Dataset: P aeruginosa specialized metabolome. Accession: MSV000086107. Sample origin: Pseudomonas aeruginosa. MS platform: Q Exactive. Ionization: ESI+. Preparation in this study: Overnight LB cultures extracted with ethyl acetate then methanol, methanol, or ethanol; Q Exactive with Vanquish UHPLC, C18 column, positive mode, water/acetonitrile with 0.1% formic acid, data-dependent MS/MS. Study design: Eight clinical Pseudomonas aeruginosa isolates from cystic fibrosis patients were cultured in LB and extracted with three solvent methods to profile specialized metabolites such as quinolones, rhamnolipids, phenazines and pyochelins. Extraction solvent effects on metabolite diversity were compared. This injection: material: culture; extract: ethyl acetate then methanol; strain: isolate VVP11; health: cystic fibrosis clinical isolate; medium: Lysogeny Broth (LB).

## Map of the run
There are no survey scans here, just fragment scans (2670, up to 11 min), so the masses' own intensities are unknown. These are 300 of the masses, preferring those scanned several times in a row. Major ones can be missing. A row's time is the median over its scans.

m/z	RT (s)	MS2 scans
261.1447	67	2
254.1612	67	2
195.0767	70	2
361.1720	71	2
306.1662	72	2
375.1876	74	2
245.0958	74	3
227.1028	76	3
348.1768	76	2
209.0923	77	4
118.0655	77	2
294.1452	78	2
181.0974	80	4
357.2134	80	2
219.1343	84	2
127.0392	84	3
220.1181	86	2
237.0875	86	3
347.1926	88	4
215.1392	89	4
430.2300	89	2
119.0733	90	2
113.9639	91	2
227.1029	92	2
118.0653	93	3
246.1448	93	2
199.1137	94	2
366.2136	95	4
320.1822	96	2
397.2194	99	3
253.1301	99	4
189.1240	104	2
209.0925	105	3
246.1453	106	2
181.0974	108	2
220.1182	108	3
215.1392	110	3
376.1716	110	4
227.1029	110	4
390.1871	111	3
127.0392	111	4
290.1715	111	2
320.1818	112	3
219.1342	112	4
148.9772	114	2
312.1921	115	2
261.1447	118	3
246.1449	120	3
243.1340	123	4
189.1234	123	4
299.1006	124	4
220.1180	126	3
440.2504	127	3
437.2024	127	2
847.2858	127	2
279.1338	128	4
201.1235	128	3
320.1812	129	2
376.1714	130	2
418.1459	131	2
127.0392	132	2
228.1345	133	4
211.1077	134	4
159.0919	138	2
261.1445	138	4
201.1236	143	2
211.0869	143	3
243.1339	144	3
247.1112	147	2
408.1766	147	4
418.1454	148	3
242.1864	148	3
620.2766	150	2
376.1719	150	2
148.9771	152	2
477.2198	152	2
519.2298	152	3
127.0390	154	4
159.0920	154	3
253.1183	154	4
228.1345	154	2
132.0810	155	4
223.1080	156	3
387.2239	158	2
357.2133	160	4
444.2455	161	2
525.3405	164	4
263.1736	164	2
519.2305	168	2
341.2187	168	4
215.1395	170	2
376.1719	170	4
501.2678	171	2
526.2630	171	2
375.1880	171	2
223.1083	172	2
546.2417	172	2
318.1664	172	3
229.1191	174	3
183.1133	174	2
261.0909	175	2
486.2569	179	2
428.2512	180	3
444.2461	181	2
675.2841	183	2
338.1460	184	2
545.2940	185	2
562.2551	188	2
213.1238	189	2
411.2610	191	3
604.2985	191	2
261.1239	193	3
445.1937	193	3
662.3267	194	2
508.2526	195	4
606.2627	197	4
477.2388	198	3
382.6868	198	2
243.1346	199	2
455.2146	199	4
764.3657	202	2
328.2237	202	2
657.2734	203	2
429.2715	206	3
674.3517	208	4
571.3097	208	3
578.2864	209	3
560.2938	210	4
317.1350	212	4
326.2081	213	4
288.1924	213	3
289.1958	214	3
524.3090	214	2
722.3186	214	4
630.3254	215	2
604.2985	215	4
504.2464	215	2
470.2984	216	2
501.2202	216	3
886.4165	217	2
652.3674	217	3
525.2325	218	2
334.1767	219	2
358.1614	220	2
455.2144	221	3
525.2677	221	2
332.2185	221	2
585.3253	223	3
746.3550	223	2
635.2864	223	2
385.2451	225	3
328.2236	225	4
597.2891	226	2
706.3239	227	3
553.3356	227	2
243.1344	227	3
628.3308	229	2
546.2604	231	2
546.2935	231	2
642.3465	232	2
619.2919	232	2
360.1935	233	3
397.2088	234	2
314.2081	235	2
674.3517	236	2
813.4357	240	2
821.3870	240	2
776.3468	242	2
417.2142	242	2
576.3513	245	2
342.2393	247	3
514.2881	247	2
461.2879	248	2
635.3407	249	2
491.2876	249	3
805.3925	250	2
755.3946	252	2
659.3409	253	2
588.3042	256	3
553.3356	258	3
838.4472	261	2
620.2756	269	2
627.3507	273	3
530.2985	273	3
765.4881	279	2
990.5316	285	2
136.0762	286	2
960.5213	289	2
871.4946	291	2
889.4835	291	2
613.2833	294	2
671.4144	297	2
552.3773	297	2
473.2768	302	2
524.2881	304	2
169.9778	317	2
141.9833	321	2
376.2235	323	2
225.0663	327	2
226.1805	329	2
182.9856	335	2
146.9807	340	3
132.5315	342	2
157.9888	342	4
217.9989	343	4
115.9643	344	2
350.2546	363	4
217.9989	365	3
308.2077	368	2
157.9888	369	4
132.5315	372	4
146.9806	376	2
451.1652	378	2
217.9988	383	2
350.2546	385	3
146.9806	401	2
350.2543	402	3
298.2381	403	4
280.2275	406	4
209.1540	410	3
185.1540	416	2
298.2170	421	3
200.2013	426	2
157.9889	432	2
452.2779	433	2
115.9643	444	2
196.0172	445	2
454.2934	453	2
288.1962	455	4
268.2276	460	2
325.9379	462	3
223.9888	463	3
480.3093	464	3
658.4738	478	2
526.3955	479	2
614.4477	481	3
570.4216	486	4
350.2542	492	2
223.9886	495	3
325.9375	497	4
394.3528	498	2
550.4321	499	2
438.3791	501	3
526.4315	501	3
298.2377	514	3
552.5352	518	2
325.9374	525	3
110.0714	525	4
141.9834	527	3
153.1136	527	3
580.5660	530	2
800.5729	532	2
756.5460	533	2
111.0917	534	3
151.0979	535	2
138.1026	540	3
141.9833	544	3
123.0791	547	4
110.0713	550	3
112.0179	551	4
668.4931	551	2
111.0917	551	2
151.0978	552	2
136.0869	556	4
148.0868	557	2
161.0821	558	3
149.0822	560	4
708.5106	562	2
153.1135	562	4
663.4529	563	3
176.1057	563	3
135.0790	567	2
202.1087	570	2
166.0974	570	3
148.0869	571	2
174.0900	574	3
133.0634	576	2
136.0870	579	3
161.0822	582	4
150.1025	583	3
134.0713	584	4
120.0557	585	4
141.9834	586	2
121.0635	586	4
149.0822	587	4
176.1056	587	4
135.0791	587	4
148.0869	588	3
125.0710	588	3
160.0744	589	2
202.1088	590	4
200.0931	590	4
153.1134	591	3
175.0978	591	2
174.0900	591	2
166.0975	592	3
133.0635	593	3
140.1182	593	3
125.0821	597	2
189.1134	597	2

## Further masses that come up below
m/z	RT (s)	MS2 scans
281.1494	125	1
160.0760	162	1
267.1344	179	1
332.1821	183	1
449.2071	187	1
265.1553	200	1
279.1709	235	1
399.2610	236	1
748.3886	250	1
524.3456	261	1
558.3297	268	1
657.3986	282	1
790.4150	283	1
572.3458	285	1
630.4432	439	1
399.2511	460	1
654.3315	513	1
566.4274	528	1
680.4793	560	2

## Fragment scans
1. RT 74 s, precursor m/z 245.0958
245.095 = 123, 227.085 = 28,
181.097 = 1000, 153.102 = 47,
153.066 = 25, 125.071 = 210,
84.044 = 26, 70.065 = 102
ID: Fragment formulas: 181.097 C9H13N2O2+, 153.102 C8H13N2O+, 125.071 C6H9N2O+, 70.065 C4H8N+. Tentatively Cyclo(L-Pro-OMet), C[S+]([O-])CCC1NC(=O)C2CCCN2C1=O or a related isomer (C10H16N2O3S, [M+H]+). (p = 0.66) Class: Carboxylic acids and derivatives.

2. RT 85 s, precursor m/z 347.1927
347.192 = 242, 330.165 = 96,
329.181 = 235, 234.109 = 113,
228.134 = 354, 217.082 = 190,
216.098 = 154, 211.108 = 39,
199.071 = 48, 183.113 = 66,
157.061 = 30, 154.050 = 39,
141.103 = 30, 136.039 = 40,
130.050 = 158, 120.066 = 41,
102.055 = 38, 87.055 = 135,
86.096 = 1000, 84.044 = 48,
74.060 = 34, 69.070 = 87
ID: Assigned ions: 329.181 C14H25N4O5+, 228.134 C10H18N3O3+, 217.082 C8H13N2O5+, 86.096 C5H12N+. Tentatively Ile-Asn-Thr, CCC(C)C(N)C(=O)NC(CC(N)=O)C(=O)NC(C(=O)O)C(C)O or a related isomer (C14H26N4O6, [M+H]+). (p = 0.52). Class: Polypeptides.
Candidates for C14H26N4O6 [M+H]+, with the chance of each:
- Ile-Asn-Thr, CCC(C)C(N)C(=O)NC(CC(N)=O)C(=O)NC(C(=O)O)C(C)O, p=0.42
- Leu-Asn-Thr, CC(C)CC(N)C(=O)NC(CC(N)=O)C(=O)NC(C(=O)O)C(C)O, p=0.07
- something else, p=0.51

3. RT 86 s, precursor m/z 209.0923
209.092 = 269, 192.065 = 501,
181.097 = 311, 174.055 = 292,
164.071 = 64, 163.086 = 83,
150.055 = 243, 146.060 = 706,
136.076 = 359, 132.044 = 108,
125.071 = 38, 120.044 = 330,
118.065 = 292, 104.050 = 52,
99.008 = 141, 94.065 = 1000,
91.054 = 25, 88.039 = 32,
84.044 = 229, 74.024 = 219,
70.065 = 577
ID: The precursor loses H3N (ammonia) to 192.065. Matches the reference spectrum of Kynurenine. Formula C10H12N2O3, ion [M+H]+, structure Nc1ccccc1C(=O)CC(N)C(=O)O. (Organooxygen compounds)

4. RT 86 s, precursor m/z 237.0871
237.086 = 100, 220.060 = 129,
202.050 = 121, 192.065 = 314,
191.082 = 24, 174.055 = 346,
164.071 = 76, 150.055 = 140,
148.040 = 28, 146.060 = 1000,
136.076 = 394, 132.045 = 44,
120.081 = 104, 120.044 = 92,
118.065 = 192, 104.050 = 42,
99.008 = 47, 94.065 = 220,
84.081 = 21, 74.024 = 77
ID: The precursor loses CH3NO (formamide (or NH3 + CO)) to 192.065. Neutral formula C11H12N2O4 ([M+H]+); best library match Formylkynurenine, SMILES C(C(=O)c1ccccc1NC=O)C(N)C(=O)O. (Organic oxygen compounds > Organooxygen compounds)

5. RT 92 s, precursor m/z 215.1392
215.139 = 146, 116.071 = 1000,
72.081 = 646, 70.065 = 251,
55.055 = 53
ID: Characteristic ions: 72.081 valine immonium, 70.065 pyrrolinium (proline/pyrrolidine immonium). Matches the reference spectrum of Valylproline. Formula C10H18N2O3, ion [M+H]+, structure C1CCC(C(=O)O)N1C(=O)C(N)C(C)C. Compound class: Organic acids and derivatives / Carboxylic acids and derivatives.

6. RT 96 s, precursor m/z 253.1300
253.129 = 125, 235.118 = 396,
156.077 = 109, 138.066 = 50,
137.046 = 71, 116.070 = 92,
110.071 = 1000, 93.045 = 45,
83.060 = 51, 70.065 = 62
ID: Assigned ions: 235.118 C11H15N4O2+, 156.077 C6H10N3O2+, 116.070 C5H10NO2+, 110.071 C5H8N3+. Tentatively Histidylproline, NC(Cc1c[nH]cn1)C(=O)N1CCCC1C(=O)O or a related isomer (C11H16N4O3, [M+H]+). (p = 0.54) Class: Carboxylic acids and derivatives.

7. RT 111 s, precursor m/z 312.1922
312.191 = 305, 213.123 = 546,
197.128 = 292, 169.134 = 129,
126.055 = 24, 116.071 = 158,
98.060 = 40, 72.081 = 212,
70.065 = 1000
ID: Fragments: 213.123 C10H17N2O3+, 197.128 C10H17N2O2+, 70.065 C4H8N+. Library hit: Val-pro-pro; C15H25N3O4; [M+H]+; CC(C)C(N)C(=O)N1CCCC1C(=O)N1CCCC1C(=O)O. (Polypeptides)

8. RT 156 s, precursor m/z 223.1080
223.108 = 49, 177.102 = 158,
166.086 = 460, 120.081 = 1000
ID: Peaks explained: 177.102 C10H13N2O+, 166.086 C9H12NO2+, 120.081 C8H10N+. Glycyl-L-phenylalanine, C11H14N2O3, [M+H]+, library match (level 2). SMILES NCC(=O)NC(Cc1ccccc1)C(=O)O. (Carboxylic acids and derivatives)

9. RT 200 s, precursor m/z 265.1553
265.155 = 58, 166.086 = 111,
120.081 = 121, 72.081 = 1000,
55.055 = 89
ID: Assigned ions: 166.086 C9H12NO2+, 120.081 C8H10N+, 72.081 C4H10N+, 55.055 C4H7+. Likely Valylphenylalanine, CC(C)C(N)C(=O)NC(Cc1ccccc1)C(=O)O or a close isomer (C14H20N2O3, [M+H]+). (p = 0.77) Class: Carboxylic acids and derivatives.

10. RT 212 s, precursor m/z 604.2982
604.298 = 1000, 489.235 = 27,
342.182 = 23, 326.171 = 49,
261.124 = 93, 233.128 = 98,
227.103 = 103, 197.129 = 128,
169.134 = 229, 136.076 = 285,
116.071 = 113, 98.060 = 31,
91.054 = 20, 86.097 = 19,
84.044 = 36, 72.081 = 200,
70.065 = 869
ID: Peaks explained: 169.134 C9H17N2O+, 136.076 C8H10NO+, 70.065 C4H8N+. Likely beta-casochemotide-1, CC(C)C(NC(=O)C1CCCN1C(=O)C(N)Cc1ccc(O)cc1)C(=O)NC(CCC(=O)O)C(=O)N1CCCC1C(=O)O or a close isomer (C29H41N5O9, [M+H]+). (p = 0.77) Class: Polypeptides.

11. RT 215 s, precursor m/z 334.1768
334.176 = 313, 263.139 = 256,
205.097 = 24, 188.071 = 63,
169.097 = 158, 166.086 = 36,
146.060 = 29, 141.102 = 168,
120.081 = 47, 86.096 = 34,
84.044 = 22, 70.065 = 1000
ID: Likely Ala-Pro-Phe, CC(N)C(=O)N1CCCC1C(=O)NC(Cc1ccccc1)C(=O)O or a close isomer (C17H23N3O4, [M+H]+). (p = 0.75) Class: Polypeptides.

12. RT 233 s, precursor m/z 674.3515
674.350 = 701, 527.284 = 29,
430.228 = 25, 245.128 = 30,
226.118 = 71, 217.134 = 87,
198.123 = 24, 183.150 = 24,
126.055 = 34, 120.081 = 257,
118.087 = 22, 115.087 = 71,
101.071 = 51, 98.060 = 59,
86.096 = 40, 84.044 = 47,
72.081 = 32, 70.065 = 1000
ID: Tentatively CC(C)C(NC(=O)C(CO)NC(=O)C(CCC(N)=O)NC(=O)C1CCCN1C(=O)C1CCCN1C(=O)C(N)Cc1ccccc1)C(=O)O or a related isomer (C32H47N7O9, [M+H]+). (p = 0.70) Class: Polypeptides.

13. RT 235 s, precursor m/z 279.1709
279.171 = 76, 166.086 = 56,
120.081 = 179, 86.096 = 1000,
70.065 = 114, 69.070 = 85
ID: Assigned ions: 120.081 C8H10N+, 86.096 C5H12N+, 70.065 C4H8N+, 69.070 C5H9+. Tentatively H-Leu-Phe-OH, CC(C)CC(N)C(=O)NC(Cc1ccccc1)C(=O)O or a related isomer (C15H22N2O3, [M+H]+). (p = 0.52) Class: Carboxylic acids and derivatives.

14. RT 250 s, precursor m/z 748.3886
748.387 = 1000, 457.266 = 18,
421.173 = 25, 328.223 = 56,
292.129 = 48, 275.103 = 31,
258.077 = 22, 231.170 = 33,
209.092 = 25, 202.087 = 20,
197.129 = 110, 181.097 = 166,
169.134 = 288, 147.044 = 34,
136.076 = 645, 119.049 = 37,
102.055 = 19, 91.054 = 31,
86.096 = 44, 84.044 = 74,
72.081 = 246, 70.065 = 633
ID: Fragments: 169.134 C9H17N2O+, 136.076 C8H10NO+, 70.065 C4H8N+. Tentatively CC(C)CC(NC(=O)C(NC(=O)C1CCCN1C(=O)C(CCC(=O)O)NC(=O)C(CCC(N)=O)NC(=O)C(N)Cc1ccc(O)cc1)C(C)C)C(=O)O or a related isomer (C35H53N7O11, [M+H]+). (p = 0.53) Class: Carboxylic acids and derivatives.

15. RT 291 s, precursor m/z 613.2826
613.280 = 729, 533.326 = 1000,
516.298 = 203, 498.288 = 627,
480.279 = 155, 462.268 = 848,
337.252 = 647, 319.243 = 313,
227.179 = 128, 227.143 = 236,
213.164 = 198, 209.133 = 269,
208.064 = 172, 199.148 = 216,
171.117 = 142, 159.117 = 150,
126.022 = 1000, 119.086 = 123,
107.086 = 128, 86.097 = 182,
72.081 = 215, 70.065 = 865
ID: Tentatively 3-Sulfocholyltaurine, CC(CCC(=O)NCCS(=O)(=O)O)C1CCC2C3C(O)CC4CC(OS(=O)(=O)O)CCC4(C)C3CC(O)C12C or a related isomer (C26H45NO10S2, [M+NH4]+). (p = 0.52). Class: Steroids and steroid derivatives.
Candidates for C26H45NO10S2 [M+NH4]+, with the chance of each:
- 3-Sulfocholyltaurine, CC(CCC(=O)NCCS(=O)(=O)O)C1CCC2C3C(O)CC4CC(OS(=O)(=O)O)CCC4(C)C3CC(O)C12C, p=0.26
- CC(CCC(=O)NCCS(=O)(=O)O)C1CCC2C3C(OS(=O)(=O)O)CC4CC(O)CCC4(C)C3CC(O)C12C, p=0.16
- something else, p=0.58

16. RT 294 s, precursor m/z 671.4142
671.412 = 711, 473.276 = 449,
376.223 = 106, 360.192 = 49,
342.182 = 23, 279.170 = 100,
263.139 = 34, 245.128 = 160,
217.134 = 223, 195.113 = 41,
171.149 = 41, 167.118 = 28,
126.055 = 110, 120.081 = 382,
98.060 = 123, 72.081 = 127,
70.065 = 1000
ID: Assigned ions: 473.276 C25H37N4O5+, 70.065 C4H8N+. Tentatively CC(C)CC(NC(=O)C(Cc1ccccc1)NC(=O)C1CCCN1C(=O)C1CCCN1C(=O)C(NC(=O)C(N)C(C)C)C(C)C)C(=O)O or a related isomer (C35H54N6O7, [M+H]+). (p = 0.61) Class: Polypeptides.

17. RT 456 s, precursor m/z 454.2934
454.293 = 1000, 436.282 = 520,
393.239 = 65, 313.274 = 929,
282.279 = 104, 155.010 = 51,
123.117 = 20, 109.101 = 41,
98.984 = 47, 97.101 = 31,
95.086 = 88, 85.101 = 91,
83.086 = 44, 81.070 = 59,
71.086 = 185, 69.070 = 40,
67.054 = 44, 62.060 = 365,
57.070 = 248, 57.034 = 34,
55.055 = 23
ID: Assigned ions: 436.282 C21H43NO6P+, 313.274 C19H37O3+, 282.279 C18H36NO+, 71.086 C5H11+, 62.060 C2H8NO+, 57.070 C4H9+. Fragments are those of a lysophosphatidylethanolamine. Mass fits LPE 16:0, C21H44NO7P, as [M+H]+.

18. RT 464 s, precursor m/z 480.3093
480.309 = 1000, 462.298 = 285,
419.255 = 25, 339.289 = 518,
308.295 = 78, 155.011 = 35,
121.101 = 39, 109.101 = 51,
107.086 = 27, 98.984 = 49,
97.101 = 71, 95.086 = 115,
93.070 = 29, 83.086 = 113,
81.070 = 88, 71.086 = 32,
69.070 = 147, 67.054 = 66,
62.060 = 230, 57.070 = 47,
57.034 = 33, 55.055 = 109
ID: Assigned product ions: 462.298 C23H45NO6P+, 339.289 C21H39O3+, 62.060 C2H8NO+. Lipid: LPE 18:1 (C23H46NO7P, [M+H]+).

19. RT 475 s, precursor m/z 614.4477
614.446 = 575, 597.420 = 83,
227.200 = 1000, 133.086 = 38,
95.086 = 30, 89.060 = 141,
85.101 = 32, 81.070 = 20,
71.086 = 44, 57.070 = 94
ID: Assigned product ions: 597.420 C30H61O11+, 227.200 C14H27O2+, 89.060 C4H9O2+, 71.086 C5H11+, 57.070 C4H9+. Likely CCCCCCCCCCCC(=O)OCCOCCOCCOCCOCCOCCOCCOCCOCCO or a close isomer (C30H60O11, [M+NH4]+). (p = 0.72) Class: Fatty Acyls.

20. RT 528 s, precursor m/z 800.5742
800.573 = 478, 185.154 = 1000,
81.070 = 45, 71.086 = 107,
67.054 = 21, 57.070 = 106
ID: Fragment formulas: 185.154 C11H21O2+, 81.070 C6H9+, 71.086 C5H11+, 57.070 C4H9+. Tentatively CCCCCCCCC(=O)OCCOCCOCCOCCOCCOCCOCCOCCOCCOCCOCCOC(=O)CCCCCCCC (C40H78O14, [M+NH4]+). (p = 0.54). Class: Glycerolipids.
Candidates for C40H78O14 [M+NH4]+, with the chance of each:
- CCCCCCCCC(=O)OCCOCCOCCOCCOCCOCCOCCOCCOCCOCCOCCOC(=O)CCCCCCCC, p=0.54
- something else, p=0.46

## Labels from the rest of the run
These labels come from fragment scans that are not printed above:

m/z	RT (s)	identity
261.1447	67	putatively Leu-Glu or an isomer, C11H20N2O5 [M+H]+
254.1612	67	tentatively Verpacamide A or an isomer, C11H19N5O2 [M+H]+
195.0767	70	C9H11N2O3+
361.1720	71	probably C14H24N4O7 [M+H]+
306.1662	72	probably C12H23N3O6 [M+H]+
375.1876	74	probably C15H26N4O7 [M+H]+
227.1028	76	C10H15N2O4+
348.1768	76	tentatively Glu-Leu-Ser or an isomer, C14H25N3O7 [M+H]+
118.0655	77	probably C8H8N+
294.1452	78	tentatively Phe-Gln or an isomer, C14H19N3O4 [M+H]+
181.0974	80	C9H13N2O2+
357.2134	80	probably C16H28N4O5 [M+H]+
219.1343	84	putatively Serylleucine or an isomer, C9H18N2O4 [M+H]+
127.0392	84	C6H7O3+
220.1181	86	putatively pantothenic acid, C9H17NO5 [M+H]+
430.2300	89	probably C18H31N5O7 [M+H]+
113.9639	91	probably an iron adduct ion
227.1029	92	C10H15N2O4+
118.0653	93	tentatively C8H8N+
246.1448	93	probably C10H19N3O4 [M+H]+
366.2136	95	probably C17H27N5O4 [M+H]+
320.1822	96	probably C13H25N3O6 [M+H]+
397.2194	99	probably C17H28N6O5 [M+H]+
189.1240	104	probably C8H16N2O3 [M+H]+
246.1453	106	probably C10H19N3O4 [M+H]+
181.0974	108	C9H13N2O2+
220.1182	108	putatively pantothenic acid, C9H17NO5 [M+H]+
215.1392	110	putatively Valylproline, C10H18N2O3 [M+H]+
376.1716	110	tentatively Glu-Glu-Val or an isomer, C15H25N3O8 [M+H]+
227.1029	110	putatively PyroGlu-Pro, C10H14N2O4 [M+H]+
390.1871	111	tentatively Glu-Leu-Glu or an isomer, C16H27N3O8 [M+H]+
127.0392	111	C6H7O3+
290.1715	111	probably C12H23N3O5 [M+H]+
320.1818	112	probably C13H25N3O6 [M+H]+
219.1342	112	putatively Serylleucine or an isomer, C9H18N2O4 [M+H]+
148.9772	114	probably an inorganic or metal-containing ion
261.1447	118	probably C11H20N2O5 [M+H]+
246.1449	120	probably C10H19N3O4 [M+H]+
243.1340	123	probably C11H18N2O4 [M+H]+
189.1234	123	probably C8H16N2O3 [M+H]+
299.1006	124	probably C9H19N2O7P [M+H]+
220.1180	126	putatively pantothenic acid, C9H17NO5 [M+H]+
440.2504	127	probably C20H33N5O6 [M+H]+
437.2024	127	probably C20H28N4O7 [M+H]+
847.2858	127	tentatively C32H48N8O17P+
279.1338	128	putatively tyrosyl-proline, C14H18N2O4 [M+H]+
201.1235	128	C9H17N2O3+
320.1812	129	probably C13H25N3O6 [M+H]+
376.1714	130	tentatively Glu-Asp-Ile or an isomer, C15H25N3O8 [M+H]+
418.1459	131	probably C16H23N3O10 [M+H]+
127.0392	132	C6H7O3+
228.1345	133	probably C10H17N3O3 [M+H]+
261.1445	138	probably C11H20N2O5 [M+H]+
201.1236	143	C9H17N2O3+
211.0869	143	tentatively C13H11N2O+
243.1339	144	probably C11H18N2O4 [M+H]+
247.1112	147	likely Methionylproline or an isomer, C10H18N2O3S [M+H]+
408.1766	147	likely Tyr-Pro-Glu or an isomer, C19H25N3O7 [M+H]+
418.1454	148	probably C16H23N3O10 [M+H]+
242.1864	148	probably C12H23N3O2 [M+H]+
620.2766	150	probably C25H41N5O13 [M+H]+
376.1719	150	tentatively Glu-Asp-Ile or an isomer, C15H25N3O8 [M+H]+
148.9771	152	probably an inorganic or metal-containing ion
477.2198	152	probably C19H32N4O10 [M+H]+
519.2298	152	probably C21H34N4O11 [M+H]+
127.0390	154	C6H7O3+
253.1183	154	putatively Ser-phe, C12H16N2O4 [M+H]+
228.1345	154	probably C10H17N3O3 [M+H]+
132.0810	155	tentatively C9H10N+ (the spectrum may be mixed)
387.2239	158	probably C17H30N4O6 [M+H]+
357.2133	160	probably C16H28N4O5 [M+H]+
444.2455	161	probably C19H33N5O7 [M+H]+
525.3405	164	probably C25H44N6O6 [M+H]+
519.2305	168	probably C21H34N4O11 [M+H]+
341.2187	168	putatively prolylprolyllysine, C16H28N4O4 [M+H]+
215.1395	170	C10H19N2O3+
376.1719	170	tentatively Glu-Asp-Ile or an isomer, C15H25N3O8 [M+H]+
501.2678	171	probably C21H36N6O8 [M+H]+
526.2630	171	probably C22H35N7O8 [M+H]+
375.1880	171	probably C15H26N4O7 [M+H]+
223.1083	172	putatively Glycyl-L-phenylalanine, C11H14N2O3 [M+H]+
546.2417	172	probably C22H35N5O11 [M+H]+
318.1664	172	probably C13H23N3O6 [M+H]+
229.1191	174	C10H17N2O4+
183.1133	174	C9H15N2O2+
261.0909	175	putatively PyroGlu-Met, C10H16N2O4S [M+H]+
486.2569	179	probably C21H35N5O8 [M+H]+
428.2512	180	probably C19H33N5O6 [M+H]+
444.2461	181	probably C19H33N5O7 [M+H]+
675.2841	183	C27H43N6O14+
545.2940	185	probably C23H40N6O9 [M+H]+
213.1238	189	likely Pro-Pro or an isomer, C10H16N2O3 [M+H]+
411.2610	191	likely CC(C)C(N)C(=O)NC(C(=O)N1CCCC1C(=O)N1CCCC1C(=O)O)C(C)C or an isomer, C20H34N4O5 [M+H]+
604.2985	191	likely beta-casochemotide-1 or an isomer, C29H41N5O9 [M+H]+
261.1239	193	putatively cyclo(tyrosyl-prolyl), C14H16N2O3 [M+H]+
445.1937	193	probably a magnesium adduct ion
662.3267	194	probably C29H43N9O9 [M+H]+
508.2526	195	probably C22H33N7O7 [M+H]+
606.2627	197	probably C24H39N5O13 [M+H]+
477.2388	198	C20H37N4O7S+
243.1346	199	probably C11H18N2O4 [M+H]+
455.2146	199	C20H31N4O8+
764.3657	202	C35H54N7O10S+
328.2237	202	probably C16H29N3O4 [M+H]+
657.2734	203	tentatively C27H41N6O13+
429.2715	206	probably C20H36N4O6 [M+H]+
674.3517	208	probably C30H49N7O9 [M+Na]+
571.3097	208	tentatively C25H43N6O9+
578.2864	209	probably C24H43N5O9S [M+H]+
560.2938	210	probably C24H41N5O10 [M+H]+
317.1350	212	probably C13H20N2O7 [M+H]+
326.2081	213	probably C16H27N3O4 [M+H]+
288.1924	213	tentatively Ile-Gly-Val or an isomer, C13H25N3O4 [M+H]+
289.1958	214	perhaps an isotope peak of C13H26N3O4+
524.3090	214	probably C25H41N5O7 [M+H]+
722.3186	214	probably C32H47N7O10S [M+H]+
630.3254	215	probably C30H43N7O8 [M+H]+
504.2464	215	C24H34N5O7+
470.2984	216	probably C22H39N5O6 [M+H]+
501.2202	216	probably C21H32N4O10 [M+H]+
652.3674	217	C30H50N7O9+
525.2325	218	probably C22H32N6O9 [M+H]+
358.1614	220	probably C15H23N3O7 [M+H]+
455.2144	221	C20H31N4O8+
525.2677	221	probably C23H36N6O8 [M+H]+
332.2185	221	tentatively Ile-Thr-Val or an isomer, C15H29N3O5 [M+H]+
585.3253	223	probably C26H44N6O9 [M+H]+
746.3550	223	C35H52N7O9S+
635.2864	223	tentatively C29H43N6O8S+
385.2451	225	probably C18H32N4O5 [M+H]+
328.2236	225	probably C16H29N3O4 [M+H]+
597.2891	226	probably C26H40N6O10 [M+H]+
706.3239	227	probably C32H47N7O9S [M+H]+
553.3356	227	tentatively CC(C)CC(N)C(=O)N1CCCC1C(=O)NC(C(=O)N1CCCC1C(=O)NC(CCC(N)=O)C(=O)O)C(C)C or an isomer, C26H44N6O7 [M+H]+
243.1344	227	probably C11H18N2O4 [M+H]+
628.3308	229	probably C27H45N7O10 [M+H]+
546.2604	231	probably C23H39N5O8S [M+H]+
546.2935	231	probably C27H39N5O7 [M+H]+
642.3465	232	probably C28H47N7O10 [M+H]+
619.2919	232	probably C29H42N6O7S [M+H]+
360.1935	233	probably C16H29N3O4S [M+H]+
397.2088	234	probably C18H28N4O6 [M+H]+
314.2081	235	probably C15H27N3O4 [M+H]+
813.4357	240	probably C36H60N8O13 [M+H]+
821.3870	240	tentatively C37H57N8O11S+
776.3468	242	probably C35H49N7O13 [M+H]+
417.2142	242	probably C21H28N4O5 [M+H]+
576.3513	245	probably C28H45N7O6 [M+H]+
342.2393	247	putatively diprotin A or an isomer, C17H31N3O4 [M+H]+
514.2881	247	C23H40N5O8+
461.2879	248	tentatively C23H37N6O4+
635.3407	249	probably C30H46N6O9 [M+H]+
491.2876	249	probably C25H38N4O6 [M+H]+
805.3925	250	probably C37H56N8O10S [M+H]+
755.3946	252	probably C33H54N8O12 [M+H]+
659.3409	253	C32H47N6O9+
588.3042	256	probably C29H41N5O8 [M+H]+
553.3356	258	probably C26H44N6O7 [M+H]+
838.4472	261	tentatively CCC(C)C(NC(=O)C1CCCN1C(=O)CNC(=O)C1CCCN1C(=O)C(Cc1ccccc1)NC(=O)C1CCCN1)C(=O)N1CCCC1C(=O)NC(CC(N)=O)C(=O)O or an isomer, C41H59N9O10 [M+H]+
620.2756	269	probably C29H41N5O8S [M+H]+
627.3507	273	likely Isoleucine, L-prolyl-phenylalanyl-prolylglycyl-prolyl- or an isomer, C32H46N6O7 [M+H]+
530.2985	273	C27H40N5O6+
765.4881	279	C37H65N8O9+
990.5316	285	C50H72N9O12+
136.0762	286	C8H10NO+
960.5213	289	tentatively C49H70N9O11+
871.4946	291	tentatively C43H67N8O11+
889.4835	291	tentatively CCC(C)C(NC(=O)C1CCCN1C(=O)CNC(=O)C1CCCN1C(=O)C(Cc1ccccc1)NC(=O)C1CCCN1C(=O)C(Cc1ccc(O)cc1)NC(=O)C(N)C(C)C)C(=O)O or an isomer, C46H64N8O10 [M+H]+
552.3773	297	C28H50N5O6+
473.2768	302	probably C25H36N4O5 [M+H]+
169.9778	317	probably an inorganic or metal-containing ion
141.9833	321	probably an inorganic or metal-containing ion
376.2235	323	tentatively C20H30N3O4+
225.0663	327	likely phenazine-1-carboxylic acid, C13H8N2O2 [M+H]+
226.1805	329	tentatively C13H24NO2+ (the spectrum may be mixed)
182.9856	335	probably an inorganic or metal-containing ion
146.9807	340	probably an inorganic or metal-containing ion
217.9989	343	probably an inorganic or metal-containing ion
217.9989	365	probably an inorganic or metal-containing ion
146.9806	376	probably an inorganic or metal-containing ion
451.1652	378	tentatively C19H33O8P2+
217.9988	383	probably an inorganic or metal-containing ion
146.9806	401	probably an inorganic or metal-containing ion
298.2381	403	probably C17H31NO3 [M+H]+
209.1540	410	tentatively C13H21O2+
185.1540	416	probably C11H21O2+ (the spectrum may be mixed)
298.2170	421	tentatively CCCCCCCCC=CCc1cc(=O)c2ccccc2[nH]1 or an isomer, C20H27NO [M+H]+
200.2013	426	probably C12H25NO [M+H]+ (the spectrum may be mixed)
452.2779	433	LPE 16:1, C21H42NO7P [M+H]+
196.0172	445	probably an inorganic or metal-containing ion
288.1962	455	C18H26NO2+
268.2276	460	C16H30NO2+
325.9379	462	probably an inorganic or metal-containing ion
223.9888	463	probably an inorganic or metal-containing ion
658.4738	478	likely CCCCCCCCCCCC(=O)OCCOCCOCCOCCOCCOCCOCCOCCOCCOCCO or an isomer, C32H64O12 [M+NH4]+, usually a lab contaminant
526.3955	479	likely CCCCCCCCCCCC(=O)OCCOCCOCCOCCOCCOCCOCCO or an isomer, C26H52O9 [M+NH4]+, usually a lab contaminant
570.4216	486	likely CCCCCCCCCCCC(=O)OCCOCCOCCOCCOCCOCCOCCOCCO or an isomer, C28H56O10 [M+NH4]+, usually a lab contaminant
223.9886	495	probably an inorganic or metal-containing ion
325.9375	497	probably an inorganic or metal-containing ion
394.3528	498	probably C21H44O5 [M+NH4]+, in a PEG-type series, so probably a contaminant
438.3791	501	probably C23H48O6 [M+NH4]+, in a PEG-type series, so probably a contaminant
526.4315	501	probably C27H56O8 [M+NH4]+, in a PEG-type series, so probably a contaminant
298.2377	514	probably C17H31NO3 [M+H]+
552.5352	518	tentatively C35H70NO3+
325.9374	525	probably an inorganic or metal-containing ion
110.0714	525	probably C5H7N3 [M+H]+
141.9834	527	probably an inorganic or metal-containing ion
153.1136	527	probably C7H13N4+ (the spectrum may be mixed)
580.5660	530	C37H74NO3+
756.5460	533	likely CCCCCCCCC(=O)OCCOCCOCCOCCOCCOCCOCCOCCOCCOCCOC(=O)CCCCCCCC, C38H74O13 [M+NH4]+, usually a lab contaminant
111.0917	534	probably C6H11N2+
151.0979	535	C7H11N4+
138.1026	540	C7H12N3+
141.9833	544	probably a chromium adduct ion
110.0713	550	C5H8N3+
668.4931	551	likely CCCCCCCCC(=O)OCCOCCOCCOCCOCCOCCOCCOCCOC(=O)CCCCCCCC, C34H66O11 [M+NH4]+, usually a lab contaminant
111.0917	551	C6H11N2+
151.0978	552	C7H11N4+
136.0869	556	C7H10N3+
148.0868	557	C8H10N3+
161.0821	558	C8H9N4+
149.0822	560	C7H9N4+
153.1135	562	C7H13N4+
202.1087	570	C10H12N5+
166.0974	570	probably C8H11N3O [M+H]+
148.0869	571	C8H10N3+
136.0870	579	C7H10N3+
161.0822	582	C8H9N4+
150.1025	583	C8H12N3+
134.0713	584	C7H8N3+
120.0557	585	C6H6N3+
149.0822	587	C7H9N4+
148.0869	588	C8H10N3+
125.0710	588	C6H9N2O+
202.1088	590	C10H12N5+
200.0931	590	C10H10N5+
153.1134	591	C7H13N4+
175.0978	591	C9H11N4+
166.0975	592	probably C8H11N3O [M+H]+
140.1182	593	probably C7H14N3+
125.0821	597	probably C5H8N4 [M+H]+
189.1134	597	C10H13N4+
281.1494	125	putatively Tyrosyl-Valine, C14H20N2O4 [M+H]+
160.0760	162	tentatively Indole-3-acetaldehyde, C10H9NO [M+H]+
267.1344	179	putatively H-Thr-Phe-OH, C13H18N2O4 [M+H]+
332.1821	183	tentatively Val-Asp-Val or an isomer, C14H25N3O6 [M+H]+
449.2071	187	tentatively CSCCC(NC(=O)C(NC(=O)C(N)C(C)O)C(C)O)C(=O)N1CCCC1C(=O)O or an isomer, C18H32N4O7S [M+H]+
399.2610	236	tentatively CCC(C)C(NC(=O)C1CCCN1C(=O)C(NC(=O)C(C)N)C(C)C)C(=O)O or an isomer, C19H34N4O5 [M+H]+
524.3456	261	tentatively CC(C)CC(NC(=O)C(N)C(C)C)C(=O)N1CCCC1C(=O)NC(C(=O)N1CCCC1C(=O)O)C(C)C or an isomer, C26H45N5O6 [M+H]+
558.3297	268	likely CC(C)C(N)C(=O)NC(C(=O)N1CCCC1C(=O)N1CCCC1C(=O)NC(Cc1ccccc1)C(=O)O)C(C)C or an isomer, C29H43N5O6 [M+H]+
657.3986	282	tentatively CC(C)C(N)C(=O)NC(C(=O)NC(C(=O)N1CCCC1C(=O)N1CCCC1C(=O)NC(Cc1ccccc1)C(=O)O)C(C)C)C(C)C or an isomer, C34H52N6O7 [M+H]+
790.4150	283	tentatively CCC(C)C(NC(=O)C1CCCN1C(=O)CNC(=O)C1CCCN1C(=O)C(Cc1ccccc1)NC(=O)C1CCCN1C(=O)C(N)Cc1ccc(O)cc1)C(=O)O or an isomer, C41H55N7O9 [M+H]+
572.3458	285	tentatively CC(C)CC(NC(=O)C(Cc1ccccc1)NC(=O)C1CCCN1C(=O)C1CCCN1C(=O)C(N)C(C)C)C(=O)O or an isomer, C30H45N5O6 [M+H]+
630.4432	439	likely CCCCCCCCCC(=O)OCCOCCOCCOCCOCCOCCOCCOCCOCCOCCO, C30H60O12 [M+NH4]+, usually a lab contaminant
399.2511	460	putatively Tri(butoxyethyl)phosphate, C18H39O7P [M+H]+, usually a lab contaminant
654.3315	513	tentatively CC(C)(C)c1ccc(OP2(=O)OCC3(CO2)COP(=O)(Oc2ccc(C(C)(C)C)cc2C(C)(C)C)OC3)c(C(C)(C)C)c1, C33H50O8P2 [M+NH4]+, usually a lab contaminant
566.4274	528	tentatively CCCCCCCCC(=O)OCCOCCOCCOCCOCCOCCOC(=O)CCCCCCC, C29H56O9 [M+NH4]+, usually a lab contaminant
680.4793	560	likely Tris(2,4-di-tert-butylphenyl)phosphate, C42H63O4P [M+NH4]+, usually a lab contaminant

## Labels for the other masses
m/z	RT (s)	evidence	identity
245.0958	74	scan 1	tentatively Cyclo(L-Pro-OMet) or an isomer, C10H16N2O3S [M+H]+
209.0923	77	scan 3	putatively Kynurenine, C10H12N2O3 [M+H]+
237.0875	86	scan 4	putatively Formylkynurenine, C11H12N2O4 [M+H]+
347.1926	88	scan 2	tentatively Ile-Asn-Thr or an isomer, C14H26N4O6 [M+H]+
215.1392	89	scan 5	putatively Valylproline, C10H18N2O3 [M+H]+
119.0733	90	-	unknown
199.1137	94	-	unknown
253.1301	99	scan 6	tentatively Histidylproline or an isomer, C11H16N4O3 [M+H]+
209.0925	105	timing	probably [M+H-H2O]+ of the molecule that gives 227.1029 (putatively PyroGlu-Pro)
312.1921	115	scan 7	putatively Val-pro-pro, C15H25N3O4 [M+H]+
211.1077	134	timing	probably [M+H-NH3]+ of the molecule that gives 228.1345 (C10H17N3O3)
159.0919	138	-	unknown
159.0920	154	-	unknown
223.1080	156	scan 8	putatively Glycyl-L-phenylalanine, C11H14N2O3 [M+H]+
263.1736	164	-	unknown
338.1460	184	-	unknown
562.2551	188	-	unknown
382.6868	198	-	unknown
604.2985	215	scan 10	likely beta-casochemotide-1 or an isomer, C29H41N5O9 [M+H]+
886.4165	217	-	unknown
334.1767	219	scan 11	likely Ala-Pro-Phe or an isomer, C17H23N3O4 [M+H]+
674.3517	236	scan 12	tentatively CC(C)C(NC(=O)C(CO)NC(=O)C(CCC(N)=O)NC(=O)C1CCCN1C(=O)C1CCCN1C(=O)C(N)Cc1ccccc1)C(=O)O or an isomer, C32H47N7O9 [M+H]+
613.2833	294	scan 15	tentatively 3-Sulfocholyltaurine or an isomer, C26H45NO10S2 [M+NH4]+
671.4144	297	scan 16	tentatively CC(C)CC(NC(=O)C(Cc1ccccc1)NC(=O)C1CCCN1C(=O)C1CCCN1C(=O)C(NC(=O)C(N)C(C)C)C(C)C)C(=O)O or an isomer, C35H54N6O7 [M+H]+
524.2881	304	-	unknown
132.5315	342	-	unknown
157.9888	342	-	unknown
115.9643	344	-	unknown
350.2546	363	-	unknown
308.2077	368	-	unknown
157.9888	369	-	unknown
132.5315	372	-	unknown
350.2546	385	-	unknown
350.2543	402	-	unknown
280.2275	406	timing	probably [M+H-H2O]+ of the molecule that gives 298.2381 (C17H31NO3)
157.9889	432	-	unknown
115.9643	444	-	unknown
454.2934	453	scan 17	LPE 16:0, C21H44NO7P [M+H]+
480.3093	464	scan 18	LPE 18:1, C23H46NO7P [M+H]+
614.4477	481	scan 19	likely CCCCCCCCCCCC(=O)OCCOCCOCCOCCOCCOCCOCCOCCOCCO or an isomer, C30H60O11 [M+NH4]+, usually a lab contaminant
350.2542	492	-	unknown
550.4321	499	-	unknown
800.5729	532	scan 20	tentatively CCCCCCCCC(=O)OCCOCCOCCOCCOCCOCCOCCOCCOCCOCCOCCOC(=O)CCCCCCCC, C40H78O14 [M+NH4]+, usually a lab contaminant
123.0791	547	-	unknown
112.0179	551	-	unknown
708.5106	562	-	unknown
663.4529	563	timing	probably [M+H]+ of the molecule that gives 680.4793 (likely Tris(2,4-di-tert-butylphenyl)phosphate), usually a lab contaminant
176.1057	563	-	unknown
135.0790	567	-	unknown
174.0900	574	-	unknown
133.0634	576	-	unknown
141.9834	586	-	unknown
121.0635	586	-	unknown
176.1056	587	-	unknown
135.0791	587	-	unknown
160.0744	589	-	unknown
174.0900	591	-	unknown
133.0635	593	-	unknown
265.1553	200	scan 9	likely Valylphenylalanine or an isomer, C14H20N2O3 [M+H]+
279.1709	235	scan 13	tentatively H-Leu-Phe-OH or an isomer, C15H22N2O3 [M+H]+
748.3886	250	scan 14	tentatively CC(C)CC(NC(=O)C(NC(=O)C1CCCN1C(=O)C(CCC(=O)O)NC(=O)C(CCC(N)=O)NC(=O)C(N)Cc1ccc(O)cc1)C(C)C)C(=O)O or an isomer, C35H53N7O11 [M+H]+

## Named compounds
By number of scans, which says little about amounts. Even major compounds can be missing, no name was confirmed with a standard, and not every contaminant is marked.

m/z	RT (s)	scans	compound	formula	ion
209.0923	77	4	putatively Kynurenine	C10H12N2O3	[M+H]+
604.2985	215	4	likely beta-casochemotide-1 or an isomer	C29H41N5O9	[M+H]+
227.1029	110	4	putatively PyroGlu-Pro	C10H14N2O4	[M+H]+
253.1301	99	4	tentatively Histidylproline or an isomer	C11H16N4O3	[M+H]+
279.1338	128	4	putatively tyrosyl-proline	C14H18N2O4	[M+H]+
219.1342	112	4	putatively Serylleucine or an isomer	C9H18N2O4	[M+H]+
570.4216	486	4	likely CCCCCCCCCCCC(=O)OCCOCCOCCOCCOCCOCCOCCOCCO or an isomer, usually a lab contaminant	C28H56O10	[M+NH4]+
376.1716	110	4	tentatively Glu-Glu-Val or an isomer	C15H25N3O8	[M+H]+
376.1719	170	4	tentatively Glu-Asp-Ile or an isomer	C15H25N3O8	[M+H]+
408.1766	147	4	likely Tyr-Pro-Glu or an isomer	C19H25N3O7	[M+H]+
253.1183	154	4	putatively Ser-phe	C12H16N2O4	[M+H]+
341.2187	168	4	putatively prolylprolyllysine	C16H28N4O4	[M+H]+
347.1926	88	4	tentatively Ile-Asn-Thr or an isomer	C14H26N4O6	[M+H]+
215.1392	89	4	putatively Valylproline	C10H18N2O3	[M+H]+
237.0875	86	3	putatively Formylkynurenine	C11H12N2O4	[M+H]+
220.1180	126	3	putatively pantothenic acid	C9H17NO5	[M+H]+
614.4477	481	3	likely CCCCCCCCCCCC(=O)OCCOCCOCCOCCOCCOCCOCCOCCOCCO or an isomer, usually a lab contaminant	C30H60O11	[M+NH4]+
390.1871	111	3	tentatively Glu-Leu-Glu or an isomer	C16H27N3O8	[M+H]+
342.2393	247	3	putatively diprotin A or an isomer	C17H31N3O4	[M+H]+
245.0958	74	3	tentatively Cyclo(L-Pro-OMet) or an isomer	C10H16N2O3S	[M+H]+
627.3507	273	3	likely Isoleucine, L-prolyl-phenylalanyl-prolylglycyl-prolyl- or an isomer	C32H46N6O7	[M+H]+
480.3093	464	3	LPE 18:1	C23H46NO7P	[M+H]+
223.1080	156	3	putatively Glycyl-L-phenylalanine	C11H14N2O3	[M+H]+
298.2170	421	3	tentatively CCCCCCCCC=CCc1cc(=O)c2ccccc2[nH]1 or an isomer	C20H27NO	[M+H]+
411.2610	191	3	likely CC(C)C(N)C(=O)NC(C(=O)N1CCCC1C(=O)N1CCCC1C(=O)O)C(C)C or an isomer	C20H34N4O5	[M+H]+
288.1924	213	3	tentatively Ile-Gly-Val or an isomer	C13H25N3O4	[M+H]+
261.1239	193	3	putatively cyclo(tyrosyl-prolyl)	C14H16N2O3	[M+H]+
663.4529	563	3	likely Tris(2,4-di-tert-butylphenyl)phosphate, usually a lab contaminant	C42H63O4P	probably [M+H]+
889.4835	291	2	tentatively CCC(C)C(NC(=O)C1CCCN1C(=O)CNC(=O)C1CCCN1C(=O)C(Cc1ccccc1)NC(=O)C1CCCN1C(=O)C(Cc1ccc(O)cc1)NC(=O)C(N)C(C)C)C(=O)O or an isomer	C46H64N8O10	[M+H]+
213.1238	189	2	likely Pro-Pro or an isomer	C10H16N2O3	[M+H]+
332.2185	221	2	tentatively Ile-Thr-Val or an isomer	C15H29N3O5	[M+H]+
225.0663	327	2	likely phenazine-1-carboxylic acid	C13H8N2O2	[M+H]+
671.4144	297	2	tentatively CC(C)CC(NC(=O)C(Cc1ccccc1)NC(=O)C1CCCN1C(=O)C1CCCN1C(=O)C(NC(=O)C(N)C(C)C)C(C)C)C(=O)O or an isomer	C35H54N6O7	[M+H]+
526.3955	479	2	likely CCCCCCCCCCCC(=O)OCCOCCOCCOCCOCCOCCOCCO or an isomer, usually a lab contaminant	C26H52O9	[M+NH4]+
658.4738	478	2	likely CCCCCCCCCCCC(=O)OCCOCCOCCOCCOCCOCCOCCOCCOCCOCCO or an isomer, usually a lab contaminant	C32H64O12	[M+NH4]+
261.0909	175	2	putatively PyroGlu-Met	C10H16N2O4S	[M+H]+
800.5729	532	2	tentatively CCCCCCCCC(=O)OCCOCCOCCOCCOCCOCCOCCOCCOCCOCCOCCOC(=O)CCCCCCCC, usually a lab contaminant	C40H78O14	[M+NH4]+
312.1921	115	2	putatively Val-pro-pro	C15H25N3O4	[M+H]+
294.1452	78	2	tentatively Phe-Gln or an isomer	C14H19N3O4	[M+H]+
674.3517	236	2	tentatively CC(C)C(NC(=O)C(CO)NC(=O)C(CCC(N)=O)NC(=O)C1CCCN1C(=O)C1CCCN1C(=O)C(N)Cc1ccccc1)C(=O)O or an isomer	C32H47N7O9	[M+H]+
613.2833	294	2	tentatively 3-Sulfocholyltaurine or an isomer	C26H45NO10S2	[M+NH4]+
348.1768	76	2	tentatively Glu-Leu-Ser or an isomer	C14H25N3O7	[M+H]+
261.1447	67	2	putatively Leu-Glu or an isomer	C11H20N2O5	[M+H]+
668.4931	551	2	likely CCCCCCCCC(=O)OCCOCCOCCOCCOCCOCCOCCOCCOC(=O)CCCCCCCC, usually a lab contaminant	C34H66O11	[M+NH4]+
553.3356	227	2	tentatively CC(C)CC(N)C(=O)N1CCCC1C(=O)NC(C(=O)N1CCCC1C(=O)NC(CCC(N)=O)C(=O)O)C(C)C or an isomer	C26H44N6O7	[M+H]+
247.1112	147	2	likely Methionylproline or an isomer	C10H18N2O3S	[M+H]+
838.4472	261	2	tentatively CCC(C)C(NC(=O)C1CCCN1C(=O)CNC(=O)C1CCCN1C(=O)C(Cc1ccccc1)NC(=O)C1CCCN1)C(=O)N1CCCC1C(=O)NC(CC(N)=O)C(=O)O or an isomer	C41H59N9O10	[M+H]+
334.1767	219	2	likely Ala-Pro-Phe or an isomer	C17H23N3O4	[M+H]+
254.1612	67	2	tentatively Verpacamide A or an isomer	C11H19N5O2	[M+H]+
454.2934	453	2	LPE 16:0	C21H44NO7P	[M+H]+
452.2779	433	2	LPE 16:1	C21H42NO7P	[M+H]+
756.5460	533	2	likely CCCCCCCCC(=O)OCCOCCOCCOCCOCCOCCOCCOCCOCCOCCOC(=O)CCCCCCCC, usually a lab contaminant	C38H74O13	[M+NH4]+
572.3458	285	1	tentatively CC(C)CC(NC(=O)C(Cc1ccccc1)NC(=O)C1CCCN1C(=O)C1CCCN1C(=O)C(N)C(C)C)C(=O)O or an isomer	C30H45N5O6	[M+H]+
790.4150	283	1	tentatively CCC(C)C(NC(=O)C1CCCN1C(=O)CNC(=O)C1CCCN1C(=O)C(Cc1ccccc1)NC(=O)C1CCCN1C(=O)C(N)Cc1ccc(O)cc1)C(=O)O or an isomer	C41H55N7O9	[M+H]+
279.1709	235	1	tentatively H-Leu-Phe-OH or an isomer	C15H22N2O3	[M+H]+
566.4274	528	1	tentatively CCCCCCCCC(=O)OCCOCCOCCOCCOCCOCCOC(=O)CCCCCCC, usually a lab contaminant	C29H56O9	[M+NH4]+
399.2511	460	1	putatively Tri(butoxyethyl)phosphate, usually a lab contaminant	C18H39O7P	[M+H]+
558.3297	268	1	likely CC(C)C(N)C(=O)NC(C(=O)N1CCCC1C(=O)N1CCCC1C(=O)NC(Cc1ccccc1)C(=O)O)C(C)C or an isomer	C29H43N5O6	[M+H]+
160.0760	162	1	tentatively Indole-3-acetaldehyde	C10H9NO	[M+H]+
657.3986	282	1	tentatively CC(C)C(N)C(=O)NC(C(=O)NC(C(=O)N1CCCC1C(=O)N1CCCC1C(=O)NC(Cc1ccccc1)C(=O)O)C(C)C)C(C)C or an isomer	C34H52N6O7	[M+H]+
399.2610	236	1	tentatively CCC(C)C(NC(=O)C1CCCN1C(=O)C(NC(=O)C(C)N)C(C)C)C(=O)O or an isomer	C19H34N4O5	[M+H]+
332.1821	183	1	tentatively Val-Asp-Val or an isomer	C14H25N3O6	[M+H]+
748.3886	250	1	tentatively CC(C)CC(NC(=O)C(NC(=O)C1CCCN1C(=O)C(CCC(=O)O)NC(=O)C(CCC(N)=O)NC(=O)C(N)Cc1ccc(O)cc1)C(C)C)C(=O)O or an isomer	C35H53N7O11	[M+H]+
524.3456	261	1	tentatively CC(C)CC(NC(=O)C(N)C(C)C)C(=O)N1CCCC1C(=O)NC(C(=O)N1CCCC1C(=O)O)C(C)C or an isomer	C26H45N5O6	[M+H]+
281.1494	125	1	putatively Tyrosyl-Valine	C14H20N2O4	[M+H]+
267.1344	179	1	putatively H-Thr-Phe-OH	C13H18N2O4	[M+H]+
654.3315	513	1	tentatively CC(C)(C)c1ccc(OP2(=O)OCC3(CO2)COP(=O)(Oc2ccc(C(C)(C)C)cc2C(C)(C)C)OC3)c(C(C)(C)C)c1, usually a lab contaminant	C33H50O8P2	[M+NH4]+
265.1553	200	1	likely Valylphenylalanine or an isomer	C14H20N2O3	[M+H]+
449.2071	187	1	tentatively CSCCC(NC(=O)C(NC(=O)C(N)C(C)O)C(C)O)C(=O)N1CCCC1C(=O)O or an isomer	C18H32N4O7S	[M+H]+
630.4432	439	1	likely CCCCCCCCCC(=O)OCCOCCOCCOCCOCCOCCOCCOCCOCCOCCO, usually a lab contaminant	C30H60O12	[M+NH4]+